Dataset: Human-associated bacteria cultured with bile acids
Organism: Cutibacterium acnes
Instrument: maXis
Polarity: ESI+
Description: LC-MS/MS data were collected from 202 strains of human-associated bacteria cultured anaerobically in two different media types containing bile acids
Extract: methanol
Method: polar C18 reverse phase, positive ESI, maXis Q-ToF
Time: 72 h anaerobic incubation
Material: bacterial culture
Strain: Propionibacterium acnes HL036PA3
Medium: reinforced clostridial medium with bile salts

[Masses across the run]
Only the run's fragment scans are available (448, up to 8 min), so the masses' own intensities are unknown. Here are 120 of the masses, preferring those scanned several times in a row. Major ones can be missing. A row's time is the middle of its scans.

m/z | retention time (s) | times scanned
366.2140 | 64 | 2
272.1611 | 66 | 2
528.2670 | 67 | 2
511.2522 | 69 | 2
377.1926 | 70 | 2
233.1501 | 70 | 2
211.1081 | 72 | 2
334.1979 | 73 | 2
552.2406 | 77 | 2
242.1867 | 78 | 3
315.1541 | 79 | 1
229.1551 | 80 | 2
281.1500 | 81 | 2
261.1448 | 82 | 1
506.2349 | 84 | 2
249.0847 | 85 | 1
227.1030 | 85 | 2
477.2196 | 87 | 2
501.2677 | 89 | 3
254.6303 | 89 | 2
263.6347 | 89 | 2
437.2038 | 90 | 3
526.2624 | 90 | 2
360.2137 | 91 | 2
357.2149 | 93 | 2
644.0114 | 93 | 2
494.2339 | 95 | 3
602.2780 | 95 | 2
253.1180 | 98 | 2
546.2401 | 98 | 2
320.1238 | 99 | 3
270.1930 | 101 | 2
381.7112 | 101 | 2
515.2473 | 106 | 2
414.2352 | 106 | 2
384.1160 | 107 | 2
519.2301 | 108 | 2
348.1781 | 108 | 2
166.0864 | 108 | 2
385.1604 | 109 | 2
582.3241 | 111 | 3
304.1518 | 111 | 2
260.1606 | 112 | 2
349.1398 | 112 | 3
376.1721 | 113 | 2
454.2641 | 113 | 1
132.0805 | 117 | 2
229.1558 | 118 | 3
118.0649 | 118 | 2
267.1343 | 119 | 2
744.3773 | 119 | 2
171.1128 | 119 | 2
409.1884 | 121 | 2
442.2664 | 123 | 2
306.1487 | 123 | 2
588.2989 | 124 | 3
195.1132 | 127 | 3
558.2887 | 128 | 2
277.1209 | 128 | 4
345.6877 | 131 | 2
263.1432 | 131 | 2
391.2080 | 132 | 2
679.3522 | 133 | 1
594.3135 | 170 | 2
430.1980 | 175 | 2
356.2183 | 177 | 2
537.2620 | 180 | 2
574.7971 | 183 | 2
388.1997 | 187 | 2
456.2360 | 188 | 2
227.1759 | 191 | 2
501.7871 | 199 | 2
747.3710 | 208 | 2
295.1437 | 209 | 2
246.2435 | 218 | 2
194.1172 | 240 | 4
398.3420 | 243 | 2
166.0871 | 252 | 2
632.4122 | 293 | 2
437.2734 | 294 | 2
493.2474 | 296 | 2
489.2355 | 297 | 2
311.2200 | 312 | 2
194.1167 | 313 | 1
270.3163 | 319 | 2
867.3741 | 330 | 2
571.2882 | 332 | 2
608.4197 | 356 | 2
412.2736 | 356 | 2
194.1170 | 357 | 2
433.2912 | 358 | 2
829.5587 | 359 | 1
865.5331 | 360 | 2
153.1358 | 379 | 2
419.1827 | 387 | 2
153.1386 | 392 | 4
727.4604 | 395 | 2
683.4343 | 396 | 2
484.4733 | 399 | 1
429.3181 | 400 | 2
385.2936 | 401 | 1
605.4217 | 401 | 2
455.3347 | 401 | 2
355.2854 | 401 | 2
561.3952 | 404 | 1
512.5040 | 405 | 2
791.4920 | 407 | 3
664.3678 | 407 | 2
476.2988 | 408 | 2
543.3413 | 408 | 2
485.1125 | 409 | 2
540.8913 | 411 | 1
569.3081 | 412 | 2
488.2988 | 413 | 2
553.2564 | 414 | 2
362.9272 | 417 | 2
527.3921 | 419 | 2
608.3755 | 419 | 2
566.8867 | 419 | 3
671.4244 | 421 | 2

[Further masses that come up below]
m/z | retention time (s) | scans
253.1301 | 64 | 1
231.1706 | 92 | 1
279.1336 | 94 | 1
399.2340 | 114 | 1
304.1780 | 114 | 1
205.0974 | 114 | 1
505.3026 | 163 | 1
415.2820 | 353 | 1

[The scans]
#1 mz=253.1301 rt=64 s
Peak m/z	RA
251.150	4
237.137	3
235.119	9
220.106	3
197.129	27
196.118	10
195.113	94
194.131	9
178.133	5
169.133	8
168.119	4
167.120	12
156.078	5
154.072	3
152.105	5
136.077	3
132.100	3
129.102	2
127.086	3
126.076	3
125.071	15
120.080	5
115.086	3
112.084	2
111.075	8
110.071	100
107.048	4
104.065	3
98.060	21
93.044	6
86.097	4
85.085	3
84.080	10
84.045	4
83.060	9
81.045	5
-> Tentatively Pro-His, O=C(O)C(Cc1cnc[nH]1)NC(=O)C1CCCN1 or a related isomer (C11H16N4O3, [M+H]+). Confidence 0.51.
Peak assignments: 81.045 C4H5N2+ | 83.060 C4H7N2+ | 84.080 C5H10N+ | 86.097 C5H12N+ | 93.044 C5H5N2+ | 98.060 C5H8NO+ | 110.071 C5H8N3+ | 120.080 C8H10N+ | 125.071 C6H9N2O+ | 169.133 C9H17N2O+ | 178.133 C10H16N3+ | 195.113 C10H15N2O2+ | 197.129 C10H17N2O2+ | 235.119 C11H15N4O2+
Ranked candidates for C11H16N4O3 [M+H]+: Pro-His, O=C(O)C(Cc1cnc[nH]1)NC(=O)C1CCCN1 (0.39) | Histidylproline, NC(Cc1c[nH]cn1)C(=O)N1CCCC1C(=O)O (0.06) | something else (0.55)

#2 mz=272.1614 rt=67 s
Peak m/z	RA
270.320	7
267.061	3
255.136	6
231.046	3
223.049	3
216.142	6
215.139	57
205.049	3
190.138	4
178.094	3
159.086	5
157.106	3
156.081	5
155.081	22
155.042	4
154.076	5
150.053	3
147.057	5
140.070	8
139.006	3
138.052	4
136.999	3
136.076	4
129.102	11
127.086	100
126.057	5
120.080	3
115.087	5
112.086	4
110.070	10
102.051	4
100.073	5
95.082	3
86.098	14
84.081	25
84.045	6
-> Tentatively Gly-Pro-Val, CC(C)C(NC(=O)C1CCCN1C(=O)CN)C(=O)O or a related isomer (C12H21N3O4, [M+H]+). Confidence 0.64.
Peak assignments: 84.081 C5H10N+ | 112.086 C5H10N3+ | 115.087 C5H11N2O+ | 127.086 C6H11N2O+ | 129.102 C6H13N2O+ | 140.070 C7H10NO2+ | 155.081 C7H11N2O2+ | 156.081 C11H10N+ | 215.139 C10H19N2O3+

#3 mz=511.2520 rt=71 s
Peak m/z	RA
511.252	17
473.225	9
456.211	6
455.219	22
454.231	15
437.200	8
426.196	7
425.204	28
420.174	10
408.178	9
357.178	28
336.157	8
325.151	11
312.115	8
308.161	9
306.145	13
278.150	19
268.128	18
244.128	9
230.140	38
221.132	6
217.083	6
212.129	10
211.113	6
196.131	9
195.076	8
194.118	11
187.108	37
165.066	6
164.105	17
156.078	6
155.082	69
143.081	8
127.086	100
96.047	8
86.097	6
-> Tentatively CC(NC(=O)C1CCCN1C(=O)CNC(=O)C1CC(O)CN1C(=O)C1CCCN1C(=O)CN)C(=O)O or a related isomer (C22H34N6O8, [M+H]+). Confidence 0.67.
Peak assignments: 86.097 C5H12N+ | 127.086 C6H11N2O+ | 143.081 C6H11N2O2+ | 155.082 C7H11N2O2+ | 164.105 C8H12N4+• | 165.066 C8H9N2O2+ | 187.108 C8H15N2O3+ | 194.118 C11H16NO2+ | 195.076 C9H11N2O3+ | 211.113 C15H15O+ | 212.129 C11H18NO3+ | 217.083 C9H9N6O+ | 221.132 C17H17+ | 268.128 C12H18N3O4+ | 278.150 C14H20N3O3+ | 306.145 C15H20N3O4+ | 308.161 C15H22N3O4+ | 312.115 C8H18N5O8+ | 325.151 C14H21N4O5+ | 357.178 C15H25N4O6+ | 425.204 C19H29N4O7+ | 426.196 C18H28N5O7+ | 454.231 C20H32N5O7+ | 511.252 precursor

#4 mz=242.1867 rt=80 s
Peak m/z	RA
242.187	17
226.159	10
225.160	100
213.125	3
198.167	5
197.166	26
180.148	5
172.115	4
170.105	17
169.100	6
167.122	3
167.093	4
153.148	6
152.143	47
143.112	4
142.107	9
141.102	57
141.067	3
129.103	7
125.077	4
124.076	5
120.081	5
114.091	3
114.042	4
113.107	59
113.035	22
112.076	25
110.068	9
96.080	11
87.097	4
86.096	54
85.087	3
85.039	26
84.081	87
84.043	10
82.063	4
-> Ion C12H24N3O2+, likely [M+H]+ of C12H23N3O2; structure open. Confidence 0.85. Class: Carboxylic acids and derivatives.
Peak assignments: 84.081 C5H10N+ | 85.039 C3H5N2O+ | 86.096 C5H12N+ | 96.080 C6H10N+ | 112.076 C6H10NO+ | 113.035 C4H5N2O2+ | 113.107 C6H13N2+ | 120.081 C8H10N+ | 124.076 C7H10NO+ | 141.102 C7H13N2O+ | 152.143 C10H18N+ | 225.160 C12H21N2O2+ | 242.187 precursor
Ranked candidates for C12H23N3O2 [M+H]+: 3-(4-aminobutyl)-6-(2-methylpropyl)piperazine-2,5-dione, CC(C)CC1NC(=O)C(CCCCN)NC1=O (0.27) | 3-(4-aminobutyl)-6-[(2S)-butan-2-yl]piperazine-2,5-dione, CCC(C)C1NC(=O)C(CCCCN)NC1=O (in silico) (0.08) | something else (0.65)

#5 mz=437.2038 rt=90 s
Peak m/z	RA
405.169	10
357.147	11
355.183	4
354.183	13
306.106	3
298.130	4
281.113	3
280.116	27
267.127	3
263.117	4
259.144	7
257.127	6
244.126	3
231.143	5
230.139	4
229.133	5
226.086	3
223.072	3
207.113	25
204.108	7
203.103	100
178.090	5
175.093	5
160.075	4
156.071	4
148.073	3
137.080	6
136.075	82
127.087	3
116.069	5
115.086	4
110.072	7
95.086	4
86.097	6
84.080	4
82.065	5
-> Ion C20H29N4O7+, likely [M+H]+ of C20H28N4O7; structure open. Confidence 0.96.
Peak assignments: 82.065 C5H8N+ | 86.097 C5H12N+ | 110.072 C5H8N3+ | 115.086 C5H11N2O+ | 136.075 C8H10NO+ | 160.075 C10H10NO+ | 203.103 C8H15N2O4+ | 207.113 C11H15N2O2+ | 229.133 C14H17N2O+ | 230.139 C11H20NO4+ | 259.144 C15H19N2O2+ | 280.116 C12H16N4O4+• | 298.130 C14H20NO6+ | 357.147 C19H21N2O5+

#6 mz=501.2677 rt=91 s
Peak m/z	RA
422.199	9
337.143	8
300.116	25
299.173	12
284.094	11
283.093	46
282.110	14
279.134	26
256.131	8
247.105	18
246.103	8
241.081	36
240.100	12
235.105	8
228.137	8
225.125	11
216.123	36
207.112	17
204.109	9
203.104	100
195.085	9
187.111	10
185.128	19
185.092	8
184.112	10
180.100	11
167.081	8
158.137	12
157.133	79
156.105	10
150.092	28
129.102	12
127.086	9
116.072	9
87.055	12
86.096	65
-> Ion C21H37N6O8+, likely [M+H]+ of C21H36N6O8; structure open. Confidence 0.94.
Peak assignments: 86.096 C5H12N+ | 87.055 C3H7N2O+ | 127.086 C6H11N2O+ | 129.102 C6H13N2O+ | 150.092 C9H12NO+ | 157.133 C8H17N2O+ | 167.081 C8H11N2O2+ | 180.100 C8H12N4O+• | 184.112 C13H14N+ | 185.092 C8H13N2O3+ | 185.128 C9H17N2O2+ | 187.111 C13H15O+ | 203.104 C9H11N6+ | 207.112 C11H15N2O2+ | 225.125 C14H15N3+• | 228.137 C15H18NO+ | 235.105 C7H15N4O5+ | 241.081 C10H13N2O5+ | 279.134 C14H19N2O4+ | 283.093 C12H15N2O6+ | 299.173 C15H25NO5+• | 300.116 C7H18N5O8+
Ranked candidates for C21H36N6O8 [M+H]+: CC(C)CC(NC(=O)C(C)N)C(=O)NC(CC(N)=O)C(=O)N1CCCC1C(=O)NC(CO)C(=O)O (in silico) (0.10) | something else (0.90)

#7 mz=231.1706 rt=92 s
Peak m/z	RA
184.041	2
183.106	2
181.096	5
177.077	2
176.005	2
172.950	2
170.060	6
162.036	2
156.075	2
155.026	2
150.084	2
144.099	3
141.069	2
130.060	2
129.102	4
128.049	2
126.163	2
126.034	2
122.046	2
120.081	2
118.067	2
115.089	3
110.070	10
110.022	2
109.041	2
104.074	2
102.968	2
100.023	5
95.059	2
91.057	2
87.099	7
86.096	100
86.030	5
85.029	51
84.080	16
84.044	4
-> Tentatively ValylIsoleucine, CCC(C)C(NC(=O)C(N)C(C)C)C(=O)O or a related isomer (C11H22N2O3, [M+H]+). Confidence 0.59. Class: Carboxylic acids and derivatives.
Peak assignments: 84.044 C4H6NO+ | 84.080 C5H10N+ | 85.029 C4H5O2+ | 86.096 C5H12N+

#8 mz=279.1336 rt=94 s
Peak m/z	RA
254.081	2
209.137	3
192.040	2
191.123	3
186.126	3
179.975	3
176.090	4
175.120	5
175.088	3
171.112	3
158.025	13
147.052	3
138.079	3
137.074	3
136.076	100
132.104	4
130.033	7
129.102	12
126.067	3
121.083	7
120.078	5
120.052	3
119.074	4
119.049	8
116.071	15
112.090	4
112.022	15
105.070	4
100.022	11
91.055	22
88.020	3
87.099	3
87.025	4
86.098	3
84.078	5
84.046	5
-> Likely tyrosyl-proline, NC(Cc1ccc(O)cc1)C(=O)N1CCCC1C(=O)O or a close isomer (C14H18N2O4, [M+H]+). Confidence 0.89. Class: Carboxylic acids and derivatives.
Peak assignments: 91.055 C7H7+ | 105.070 C8H9+ | 116.071 C5H10NO2+ | 119.049 C8H7O+ | 129.102 C6H13N2O+ | 136.076 C8H10NO+

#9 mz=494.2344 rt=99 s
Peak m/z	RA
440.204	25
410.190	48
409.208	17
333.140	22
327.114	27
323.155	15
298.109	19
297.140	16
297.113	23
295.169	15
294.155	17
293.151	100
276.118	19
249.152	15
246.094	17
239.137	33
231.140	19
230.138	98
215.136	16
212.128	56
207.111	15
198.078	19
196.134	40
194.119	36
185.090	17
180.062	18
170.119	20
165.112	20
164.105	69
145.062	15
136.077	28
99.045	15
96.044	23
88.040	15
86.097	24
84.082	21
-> Ion C20H36N3O11+, likely [M+H]+ of C20H35N3O11; structure open. A better scan would help confirm this. Confidence 0.71.
Peak assignments: 84.082 C5H10N+ | 86.097 C5H12N+ | 88.040 C3H6NO2+ | 96.044 C5H6NO+ | 165.112 C7H17O4+ | 180.062 C4H10N3O5+ | 196.134 C11H18NO2+ | 198.078 C12H10N2O+• | 212.128 C11H18NO3+ | 230.138 C11H20NO4+ | 246.094 C5H16N3O8+ | 249.152 C18H19N+• | 276.118 C10H18N3O6+ | 295.169 C18H21N3O+• | 333.140 C11H25O11+ | 409.208 C18H33O10+ | 410.190 C19H28N3O7+ | 440.204 C20H30N3O8+

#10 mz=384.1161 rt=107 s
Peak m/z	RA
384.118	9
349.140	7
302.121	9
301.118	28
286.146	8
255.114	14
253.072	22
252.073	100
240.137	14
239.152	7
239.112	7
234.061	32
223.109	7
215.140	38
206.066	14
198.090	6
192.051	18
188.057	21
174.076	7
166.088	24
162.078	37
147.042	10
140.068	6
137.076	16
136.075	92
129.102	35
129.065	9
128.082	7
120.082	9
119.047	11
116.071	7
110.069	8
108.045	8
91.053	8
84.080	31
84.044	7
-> Likely S-N6-succinyladenosine, O=C(O)CC(Nc1ncnc2c1ncn2C1OC(CO)C(O)C1O)C(=O)O (C14H17N5O8, [M+H]+). Confidence 0.78. Class: Purine nucleosides.
Peak assignments: 84.044 C4H6NO+ | 84.080 C5H10N+ | 108.045 C6H6NO+ | 116.071 C5H10NO2+ | 119.047 C6H5N3+• | 120.082 C8H10N+ | 128.082 C5H10N3O+ | 129.065 C5H9N2O2+ | 129.102 C6H13N2O+ | 136.075 C8H10NO+ | 147.042 C7H5N3O+• | 162.078 C9H10N2O+• | 174.076 C7H12NO4+ | 188.057 C8H6N5O+ | 192.051 C7H6N5O2+ | 252.073 C9H10N5O4+ (*n1cnc2c(NC(CC(=O)O)C(=O)O)ncnc21) | 253.072 C13H9N4O2+ | 384.118 precursor
Ranked candidates for C14H17N5O8 [M+H]+: S-N6-succinyladenosine, O=C(O)CC(Nc1ncnc2c1ncn2C1OC(CO)C(O)C1O)C(=O)O (0.78) | something else (0.22)

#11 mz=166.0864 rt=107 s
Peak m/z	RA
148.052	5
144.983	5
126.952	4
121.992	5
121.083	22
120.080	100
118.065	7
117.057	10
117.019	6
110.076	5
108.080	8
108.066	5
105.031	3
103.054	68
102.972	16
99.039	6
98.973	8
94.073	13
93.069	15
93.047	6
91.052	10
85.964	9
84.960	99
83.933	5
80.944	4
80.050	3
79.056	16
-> Likely Phenylalanine, NC(Cc1ccccc1)C(=O)O (C9H11NO2, [M+H]+). Confidence 0.85. Class: Carboxylic acids and derivatives. A better scan would help confirm this.
Peak assignments: 93.069 C7H9+ (*Cc1ccccc1) | 103.054 C8H7+ | 118.065 C8H8N+ | 120.080 C8H10N+ phenylalanine immonium
Ranked candidates for C9H11NO2 [M+H]+: Phenylalanine, NC(Cc1ccccc1)C(=O)O (0.85) | something else (0.15)

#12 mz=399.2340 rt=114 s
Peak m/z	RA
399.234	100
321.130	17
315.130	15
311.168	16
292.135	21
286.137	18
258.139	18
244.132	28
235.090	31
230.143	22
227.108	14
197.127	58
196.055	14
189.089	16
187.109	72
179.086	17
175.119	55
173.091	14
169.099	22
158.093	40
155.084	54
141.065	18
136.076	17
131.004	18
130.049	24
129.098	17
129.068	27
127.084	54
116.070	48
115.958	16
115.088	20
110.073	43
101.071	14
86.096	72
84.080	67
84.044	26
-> Tentatively Pyroglutamylisoleucylarginine, CCC(C)C(NC(=O)C1CCC(=O)N1)C(=O)NC(CCCN=C(N)N)C(=O)O or a related isomer (C17H30N6O5, [M+H]+). A better scan would help confirm this. Confidence 0.53.
Peak assignments: 84.044 C4H6NO+ | 84.080 C5H10N+ | 86.096 C5H12N+ | 101.071 C4H9N2O+ | 116.070 C5H10NO2+ | 130.049 C5H8NO3+ | 136.076 C8H10NO+ | 175.119 C6H15N4O2+ | 189.089 C8H9N6+ | 197.127 C8H15N5O+• | 286.137 C10H18N6O4+• | 399.234 precursor
Ranked candidates for C17H30N6O5 [M+H]+: Pyroglutamylisoleucylarginine, CCC(C)C(NC(=O)C1CCC(=O)N1)C(=O)NC(CCCN=C(N)N)C(=O)O (0.12) | CC(C)CC(NC(=O)C1CCC(=O)N1)C(=O)NC(CCCN=C(N)N)C(=O)O (0.06) | something else (0.82)

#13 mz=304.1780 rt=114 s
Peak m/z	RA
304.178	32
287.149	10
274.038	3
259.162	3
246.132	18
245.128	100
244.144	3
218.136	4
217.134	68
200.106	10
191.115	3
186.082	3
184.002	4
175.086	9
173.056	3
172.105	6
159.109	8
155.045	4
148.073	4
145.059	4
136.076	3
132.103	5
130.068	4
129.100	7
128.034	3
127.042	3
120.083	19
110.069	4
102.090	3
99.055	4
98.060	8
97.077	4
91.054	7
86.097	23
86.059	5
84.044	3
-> Likely N=C(N)NCCCC1NC(=O)C(Cc2ccccc2)NC1=O or a close isomer (C15H21N5O2, [M+H]+). Confidence 0.76.
Peak assignments: 86.097 C5H12N+ | 91.054 C7H7+ | 98.060 C5H8NO+ | 175.086 C10H11N2O+ | 200.106 C13H14NO+ | 217.134 C13H17N2O+ | 245.128 C14H17N2O2+ | 287.149 C15H19N4O2+ | 304.178 precursor

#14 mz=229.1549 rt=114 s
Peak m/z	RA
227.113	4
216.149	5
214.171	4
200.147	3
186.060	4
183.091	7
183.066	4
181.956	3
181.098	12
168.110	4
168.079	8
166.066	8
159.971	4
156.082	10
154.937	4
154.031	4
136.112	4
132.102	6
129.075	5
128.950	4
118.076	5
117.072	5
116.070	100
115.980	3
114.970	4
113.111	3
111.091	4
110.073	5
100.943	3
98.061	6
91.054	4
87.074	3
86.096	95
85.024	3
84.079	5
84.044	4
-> Ion C11H21N2O3+, likely [M+H]+ of C11H20N2O3; structure open. Confidence 0.94.
Peak assignments: 86.096 C5H12N+ | 91.054 C7H7+ | 116.070 C5H10NO2+ | 132.102 C6H14NO2+ | 181.098 C9H13N2O2+
Ranked candidates for C11H20N2O3 [M+H]+: H-Ile-Pro-OH, CCC(C)C(N)C(=O)N1CCCC1C(=O)O (0.14) | Leucylproline, CC(C)CC(N)C(=O)N1CCCC1C(=O)O (0.08) | something else (0.78)

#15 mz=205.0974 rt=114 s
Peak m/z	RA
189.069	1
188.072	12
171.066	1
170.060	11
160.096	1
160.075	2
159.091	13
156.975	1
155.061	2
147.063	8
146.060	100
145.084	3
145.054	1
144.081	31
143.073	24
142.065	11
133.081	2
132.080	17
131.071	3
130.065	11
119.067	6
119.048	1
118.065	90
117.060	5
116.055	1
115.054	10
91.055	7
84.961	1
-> Tryptophan, C11H12N2O2, [M+H]+, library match (level 2). SMILES NC(Cc1c[nH]c2ccccc12)C(=O)O.
Peak assignments: 91.055 C7H7+ | 115.054 C9H7+ | 118.065 C8H8N+ (*c1c[nH]c2ccccc12) | 130.065 C9H8N+ indolylmethyl (quinolinium) | 132.080 C9H10N+ (*Cc1c[nH]c2ccccc12) | 142.065 C10H8N+ | 143.073 C10H9N+• | 144.081 C10H10N+ | 146.060 C9H8NO+ | 159.091 C10H11N2+ tryptophan immonium | 170.060 C11H8NO+

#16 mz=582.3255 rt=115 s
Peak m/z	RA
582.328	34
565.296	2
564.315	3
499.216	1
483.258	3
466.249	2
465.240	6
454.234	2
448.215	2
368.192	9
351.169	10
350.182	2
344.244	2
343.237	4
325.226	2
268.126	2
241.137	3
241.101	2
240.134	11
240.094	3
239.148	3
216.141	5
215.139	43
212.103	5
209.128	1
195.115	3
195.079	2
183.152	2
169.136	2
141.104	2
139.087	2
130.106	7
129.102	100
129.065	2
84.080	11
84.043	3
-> Ion C26H44N7O8+, likely [M+H]+ of C26H43N7O8; structure open. Confidence 0.98. Class: Polypeptides.
Peak assignments: 84.080 C5H10N+ | 129.102 C6H13N2O+ | 212.103 C9H14N3O3+ | 215.139 C10H19N2O3+ | 240.134 C11H18N3O3+ | 343.237 C21H31N2O2+ | 368.192 C16H26N5O5+ | 582.328 precursor

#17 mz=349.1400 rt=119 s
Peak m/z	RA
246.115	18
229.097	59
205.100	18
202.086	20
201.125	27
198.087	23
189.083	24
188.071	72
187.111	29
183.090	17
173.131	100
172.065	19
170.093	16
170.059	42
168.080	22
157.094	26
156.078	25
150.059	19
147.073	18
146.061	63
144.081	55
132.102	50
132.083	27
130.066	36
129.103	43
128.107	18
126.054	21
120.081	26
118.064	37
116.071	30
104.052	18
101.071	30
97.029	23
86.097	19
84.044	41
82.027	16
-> Ion C17H21N2O6+, likely [M+H]+ of C17H20N2O6; structure open. Confidence 0.90.
Peak assignments: 84.044 C4H6NO+ | 86.097 C5H12N+ | 97.029 C5H5O2+ | 101.071 C4H9N2O+ | 116.071 C5H10NO2+ | 118.064 C8H8N+ | 120.081 C8H10N+ | 128.107 C7H14NO+ | 130.066 C9H8N+ | 132.102 C6H14NO2+ | 144.081 C10H10N+ | 146.061 C9H8NO+ | 168.080 C12H10N+ | 170.059 C11H8NO+ | 183.090 C9H13NO3+• | 188.071 C11H10NO2+ | 202.086 C12H12NO2+ | 229.097 C13H13N2O2+

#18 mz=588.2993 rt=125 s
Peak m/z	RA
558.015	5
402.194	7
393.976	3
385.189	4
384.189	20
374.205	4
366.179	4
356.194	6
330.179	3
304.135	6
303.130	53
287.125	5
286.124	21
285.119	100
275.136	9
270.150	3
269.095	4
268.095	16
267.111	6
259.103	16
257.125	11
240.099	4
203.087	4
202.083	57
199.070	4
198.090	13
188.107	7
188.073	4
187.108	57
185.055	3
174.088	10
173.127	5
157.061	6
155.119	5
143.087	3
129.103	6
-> Ion C24H42N7O10+, likely [M+H]+ of C24H41N7O10; structure open. Confidence 0.95. Class: Carboxylic acids and derivatives.
Peak assignments: 129.103 C6H13N2O+ | 157.061 C6H9N2O3+ | 174.088 C6H12N3O3+ | 187.108 C8H15N2O3+ | 188.107 C12H14NO+ | 257.125 C10H17N4O4+ | 268.095 C12H10N7O+ | 275.136 C10H19N4O5+ | 356.194 C15H26N5O5+ | 384.189 C16H26N5O6+ | 402.194 C11H28N7O9+

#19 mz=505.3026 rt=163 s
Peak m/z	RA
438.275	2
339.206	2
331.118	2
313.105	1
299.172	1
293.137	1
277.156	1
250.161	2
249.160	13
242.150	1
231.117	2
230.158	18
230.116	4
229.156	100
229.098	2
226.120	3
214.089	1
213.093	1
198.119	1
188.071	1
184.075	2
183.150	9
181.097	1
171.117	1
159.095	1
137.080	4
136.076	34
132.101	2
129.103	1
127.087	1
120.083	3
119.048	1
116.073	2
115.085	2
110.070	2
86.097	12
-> Tentatively CCC(C)C(NC(=O)C1CCCN1C(=O)C(NC(=O)C(N)Cc1ccc(O)cc1)C(C)CC)C(=O)O or a related isomer (C26H40N4O6, [M+H]+). Confidence 0.53.
Peak assignments: 86.097 C5H12N+ | 136.076 C8H10NO+ | 183.150 C10H19N2O+ | 229.156 C11H21N2O3+ | 249.160 C14H21N2O2+
Ranked candidates for C26H40N4O6 [M+H]+: CCC(C)C(NC(=O)C1CCCN1C(=O)C(NC(=O)C(N)Cc1ccc(O)cc1)C(C)CC)C(=O)O (0.38) | CCC(C)C(NC(=O)C1CCCN1C(=O)C(CC(C)C)NC(=O)C(N)Cc1ccc(O)cc1)C(=O)O (in silico) (0.03) | CCC(C)C(NC(=O)C(N)Cc1ccc(O)cc1)C(=O)N1CCCC1C(=O)NC(CC(C)C)C(=O)O (in silico) (0.03) | something else (0.56)

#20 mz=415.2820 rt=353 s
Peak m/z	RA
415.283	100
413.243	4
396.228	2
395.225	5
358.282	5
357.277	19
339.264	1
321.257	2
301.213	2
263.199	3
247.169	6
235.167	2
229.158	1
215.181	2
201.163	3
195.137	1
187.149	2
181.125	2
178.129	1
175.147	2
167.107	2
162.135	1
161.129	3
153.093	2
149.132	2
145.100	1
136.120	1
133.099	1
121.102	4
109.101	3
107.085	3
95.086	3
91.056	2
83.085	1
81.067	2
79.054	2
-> [M+Na]+ of C24H40O4. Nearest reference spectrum Deoxycholic acid, CC(CCC(=O)O)C1CCC2C3CCC4CC(O)CCC4(C)C3CC(O)C12C; the fit is partial, so an isomer is as likely. The isomer Isodeoxycholic acid (CC(CCC(=O)O)C1CCC2C3C(O)CC4CCCCC4(C)C3CC(O)C12C) fits about as well.
Peak assignments: 95.086 C7H11+ | 107.085 C8H11+ | 109.101 C8H13+ | 121.102 C9H13+ | 149.132 C11H17+ | 167.107 C10H15O2+ | 187.149 C14H19+ | 195.137 C10H20NaO2+ | 201.163 C15H21+ | 235.167 C13H24NaO2+ | 247.169 C16H23O2+ | 321.257 C24H33+ | 415.283 precursor

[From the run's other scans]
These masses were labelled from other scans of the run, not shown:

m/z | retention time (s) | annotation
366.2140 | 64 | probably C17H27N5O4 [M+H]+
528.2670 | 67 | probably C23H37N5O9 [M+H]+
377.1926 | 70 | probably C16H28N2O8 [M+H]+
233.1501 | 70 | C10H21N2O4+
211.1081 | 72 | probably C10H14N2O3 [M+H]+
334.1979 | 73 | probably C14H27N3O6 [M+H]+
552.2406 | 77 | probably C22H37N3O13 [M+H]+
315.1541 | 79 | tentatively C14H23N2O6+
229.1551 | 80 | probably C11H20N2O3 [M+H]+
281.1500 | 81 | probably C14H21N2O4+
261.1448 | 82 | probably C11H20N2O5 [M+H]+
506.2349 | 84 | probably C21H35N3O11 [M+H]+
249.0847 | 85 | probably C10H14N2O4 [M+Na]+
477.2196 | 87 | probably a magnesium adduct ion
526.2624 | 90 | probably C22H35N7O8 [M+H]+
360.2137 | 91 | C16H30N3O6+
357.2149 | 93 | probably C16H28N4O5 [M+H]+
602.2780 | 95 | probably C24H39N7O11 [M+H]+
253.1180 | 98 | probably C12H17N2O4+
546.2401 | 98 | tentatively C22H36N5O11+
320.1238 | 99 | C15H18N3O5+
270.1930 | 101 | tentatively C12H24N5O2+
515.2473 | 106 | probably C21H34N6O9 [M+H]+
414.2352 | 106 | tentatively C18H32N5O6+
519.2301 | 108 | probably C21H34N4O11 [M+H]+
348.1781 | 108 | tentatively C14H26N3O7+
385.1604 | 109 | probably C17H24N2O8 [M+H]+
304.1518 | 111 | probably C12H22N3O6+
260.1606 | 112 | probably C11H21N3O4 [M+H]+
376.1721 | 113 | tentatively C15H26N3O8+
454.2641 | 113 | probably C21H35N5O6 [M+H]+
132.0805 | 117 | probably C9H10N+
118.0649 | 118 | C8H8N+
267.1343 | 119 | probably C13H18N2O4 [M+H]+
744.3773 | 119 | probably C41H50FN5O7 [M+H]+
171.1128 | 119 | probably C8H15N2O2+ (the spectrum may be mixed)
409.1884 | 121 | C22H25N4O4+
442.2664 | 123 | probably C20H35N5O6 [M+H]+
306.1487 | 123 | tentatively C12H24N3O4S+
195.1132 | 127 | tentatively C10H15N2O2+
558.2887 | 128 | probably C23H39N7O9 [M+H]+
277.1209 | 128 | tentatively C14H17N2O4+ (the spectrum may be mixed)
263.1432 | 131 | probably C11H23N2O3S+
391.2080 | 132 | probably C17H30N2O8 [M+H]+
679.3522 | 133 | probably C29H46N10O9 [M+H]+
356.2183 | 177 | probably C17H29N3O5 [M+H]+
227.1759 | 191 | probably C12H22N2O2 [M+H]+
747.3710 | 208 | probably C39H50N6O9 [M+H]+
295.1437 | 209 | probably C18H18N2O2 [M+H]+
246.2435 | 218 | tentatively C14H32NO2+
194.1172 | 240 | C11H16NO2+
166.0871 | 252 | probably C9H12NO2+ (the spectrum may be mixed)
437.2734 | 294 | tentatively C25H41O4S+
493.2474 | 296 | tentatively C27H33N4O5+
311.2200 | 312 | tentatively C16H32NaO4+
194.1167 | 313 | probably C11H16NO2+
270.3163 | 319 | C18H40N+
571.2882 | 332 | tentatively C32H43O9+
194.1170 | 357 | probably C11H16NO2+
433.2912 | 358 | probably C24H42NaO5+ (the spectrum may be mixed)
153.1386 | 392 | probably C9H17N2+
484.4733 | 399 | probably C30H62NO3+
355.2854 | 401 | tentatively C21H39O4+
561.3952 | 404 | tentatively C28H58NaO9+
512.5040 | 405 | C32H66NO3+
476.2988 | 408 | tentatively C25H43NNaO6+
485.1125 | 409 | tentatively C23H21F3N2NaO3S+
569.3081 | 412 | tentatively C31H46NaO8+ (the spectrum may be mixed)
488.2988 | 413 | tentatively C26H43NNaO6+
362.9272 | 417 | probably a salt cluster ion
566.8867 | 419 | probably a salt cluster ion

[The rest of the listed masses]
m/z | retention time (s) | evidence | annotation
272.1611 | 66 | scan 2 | tentatively Gly-Pro-Val or an isomer, C12H21N3O4 [M+H]+
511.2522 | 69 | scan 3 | tentatively CC(NC(=O)C1CCCN1C(=O)CNC(=O)C1CC(O)CN1C(=O)C1CCCN1C(=O)CN)C(=O)O or an isomer, C22H34N6O8 [M+H]+
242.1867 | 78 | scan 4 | probably C12H23N3O2 [M+H]+
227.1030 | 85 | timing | probably [M+H]+ of the molecule that gives 249.0847 (C10H14N2O4)
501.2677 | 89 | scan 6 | probably C21H36N6O8 [M+H]+
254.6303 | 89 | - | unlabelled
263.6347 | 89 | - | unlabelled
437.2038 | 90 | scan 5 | probably C20H28N4O7 [M+H]+
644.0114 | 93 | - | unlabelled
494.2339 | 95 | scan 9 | probably C20H35N3O11 [M+H]+
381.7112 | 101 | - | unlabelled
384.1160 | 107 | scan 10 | likely S-N6-succinyladenosine, C14H17N5O8 [M+H]+
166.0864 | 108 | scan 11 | likely Phenylalanine, C9H11NO2 [M+H]+
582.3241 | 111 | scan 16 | probably C26H43N7O8 [M+H]+
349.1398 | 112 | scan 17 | probably C17H20N2O6 [M+H]+
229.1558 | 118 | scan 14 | probably C11H20N2O3 [M+H]+
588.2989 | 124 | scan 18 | probably C24H41N7O10 [M+H]+
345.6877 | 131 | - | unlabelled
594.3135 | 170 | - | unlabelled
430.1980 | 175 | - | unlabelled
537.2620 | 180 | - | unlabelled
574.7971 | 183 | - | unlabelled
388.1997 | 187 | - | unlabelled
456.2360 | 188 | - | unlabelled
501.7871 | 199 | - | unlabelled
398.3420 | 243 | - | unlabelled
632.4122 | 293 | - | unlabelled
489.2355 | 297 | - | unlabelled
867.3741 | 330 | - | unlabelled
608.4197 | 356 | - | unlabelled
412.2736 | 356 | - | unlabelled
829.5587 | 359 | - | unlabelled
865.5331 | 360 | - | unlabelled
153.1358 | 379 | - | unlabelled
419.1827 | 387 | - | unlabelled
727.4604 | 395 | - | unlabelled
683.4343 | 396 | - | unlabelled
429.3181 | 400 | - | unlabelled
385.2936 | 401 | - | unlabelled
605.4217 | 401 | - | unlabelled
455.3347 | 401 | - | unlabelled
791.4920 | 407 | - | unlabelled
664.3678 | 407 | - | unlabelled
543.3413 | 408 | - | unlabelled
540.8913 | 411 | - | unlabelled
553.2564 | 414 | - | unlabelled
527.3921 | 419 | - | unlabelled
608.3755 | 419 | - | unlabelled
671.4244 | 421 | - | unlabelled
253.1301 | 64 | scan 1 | tentatively Pro-His or an isomer, C11H16N4O3 [M+H]+
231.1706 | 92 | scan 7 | tentatively ValylIsoleucine or an isomer, C11H22N2O3 [M+H]+
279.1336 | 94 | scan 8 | likely tyrosyl-proline or an isomer, C14H18N2O4 [M+H]+
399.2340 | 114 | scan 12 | tentatively Pyroglutamylisoleucylarginine or an isomer, C17H30N6O5 [M+H]+
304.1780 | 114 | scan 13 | likely N=C(N)NCCCC1NC(=O)C(Cc2ccccc2)NC1=O or an isomer, C15H21N5O2 [M+H]+
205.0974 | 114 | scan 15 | putatively Tryptophan, C11H12N2O2 [M+H]+
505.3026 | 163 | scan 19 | tentatively CCC(C)C(NC(=O)C1CCCN1C(=O)C(NC(=O)C(N)Cc1ccc(O)cc1)C(C)CC)C(=O)O or an isomer, C26H40N4O6 [M+H]+
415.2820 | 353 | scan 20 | tentatively Deoxycholic acid or an isomer, C24H40O4 [M+Na]+

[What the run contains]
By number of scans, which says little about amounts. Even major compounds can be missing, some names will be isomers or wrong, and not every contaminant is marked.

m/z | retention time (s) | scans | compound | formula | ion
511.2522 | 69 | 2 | tentatively CC(NC(=O)C1CCCN1C(=O)CNC(=O)C1CC(O)CN1C(=O)C1CCCN1C(=O)CN)C(=O)O or an isomer | C22H34N6O8 | [M+H]+
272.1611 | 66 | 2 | tentatively Gly-Pro-Val or an isomer | C12H21N3O4 | [M+H]+
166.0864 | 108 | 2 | likely Phenylalanine | C9H11NO2 | [M+H]+
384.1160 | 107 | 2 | likely S-N6-succinyladenosine | C14H17N5O8 | [M+H]+
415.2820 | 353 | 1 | tentatively Deoxycholic acid or an isomer | C24H40O4 | [M+Na]+
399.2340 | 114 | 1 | tentatively Pyroglutamylisoleucylarginine or an isomer | C17H30N6O5 | [M+H]+
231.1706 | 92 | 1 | tentatively ValylIsoleucine or an isomer | C11H22N2O3 | [M+H]+
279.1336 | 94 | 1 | likely tyrosyl-proline or an isomer | C14H18N2O4 | [M+H]+
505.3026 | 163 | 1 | tentatively CCC(C)C(NC(=O)C1CCCN1C(=O)C(NC(=O)C(N)Cc1ccc(O)cc1)C(C)CC)C(=O)O or an isomer | C26H40N4O6 | [M+H]+
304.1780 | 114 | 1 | likely N=C(N)NCCCC1NC(=O)C(Cc2ccccc2)NC1=O or an isomer | C15H21N5O2 | [M+H]+
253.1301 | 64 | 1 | tentatively Pro-His or an isomer | C11H16N4O3 | [M+H]+
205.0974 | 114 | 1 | putatively Tryptophan | C11H12N2O2 | [M+H]+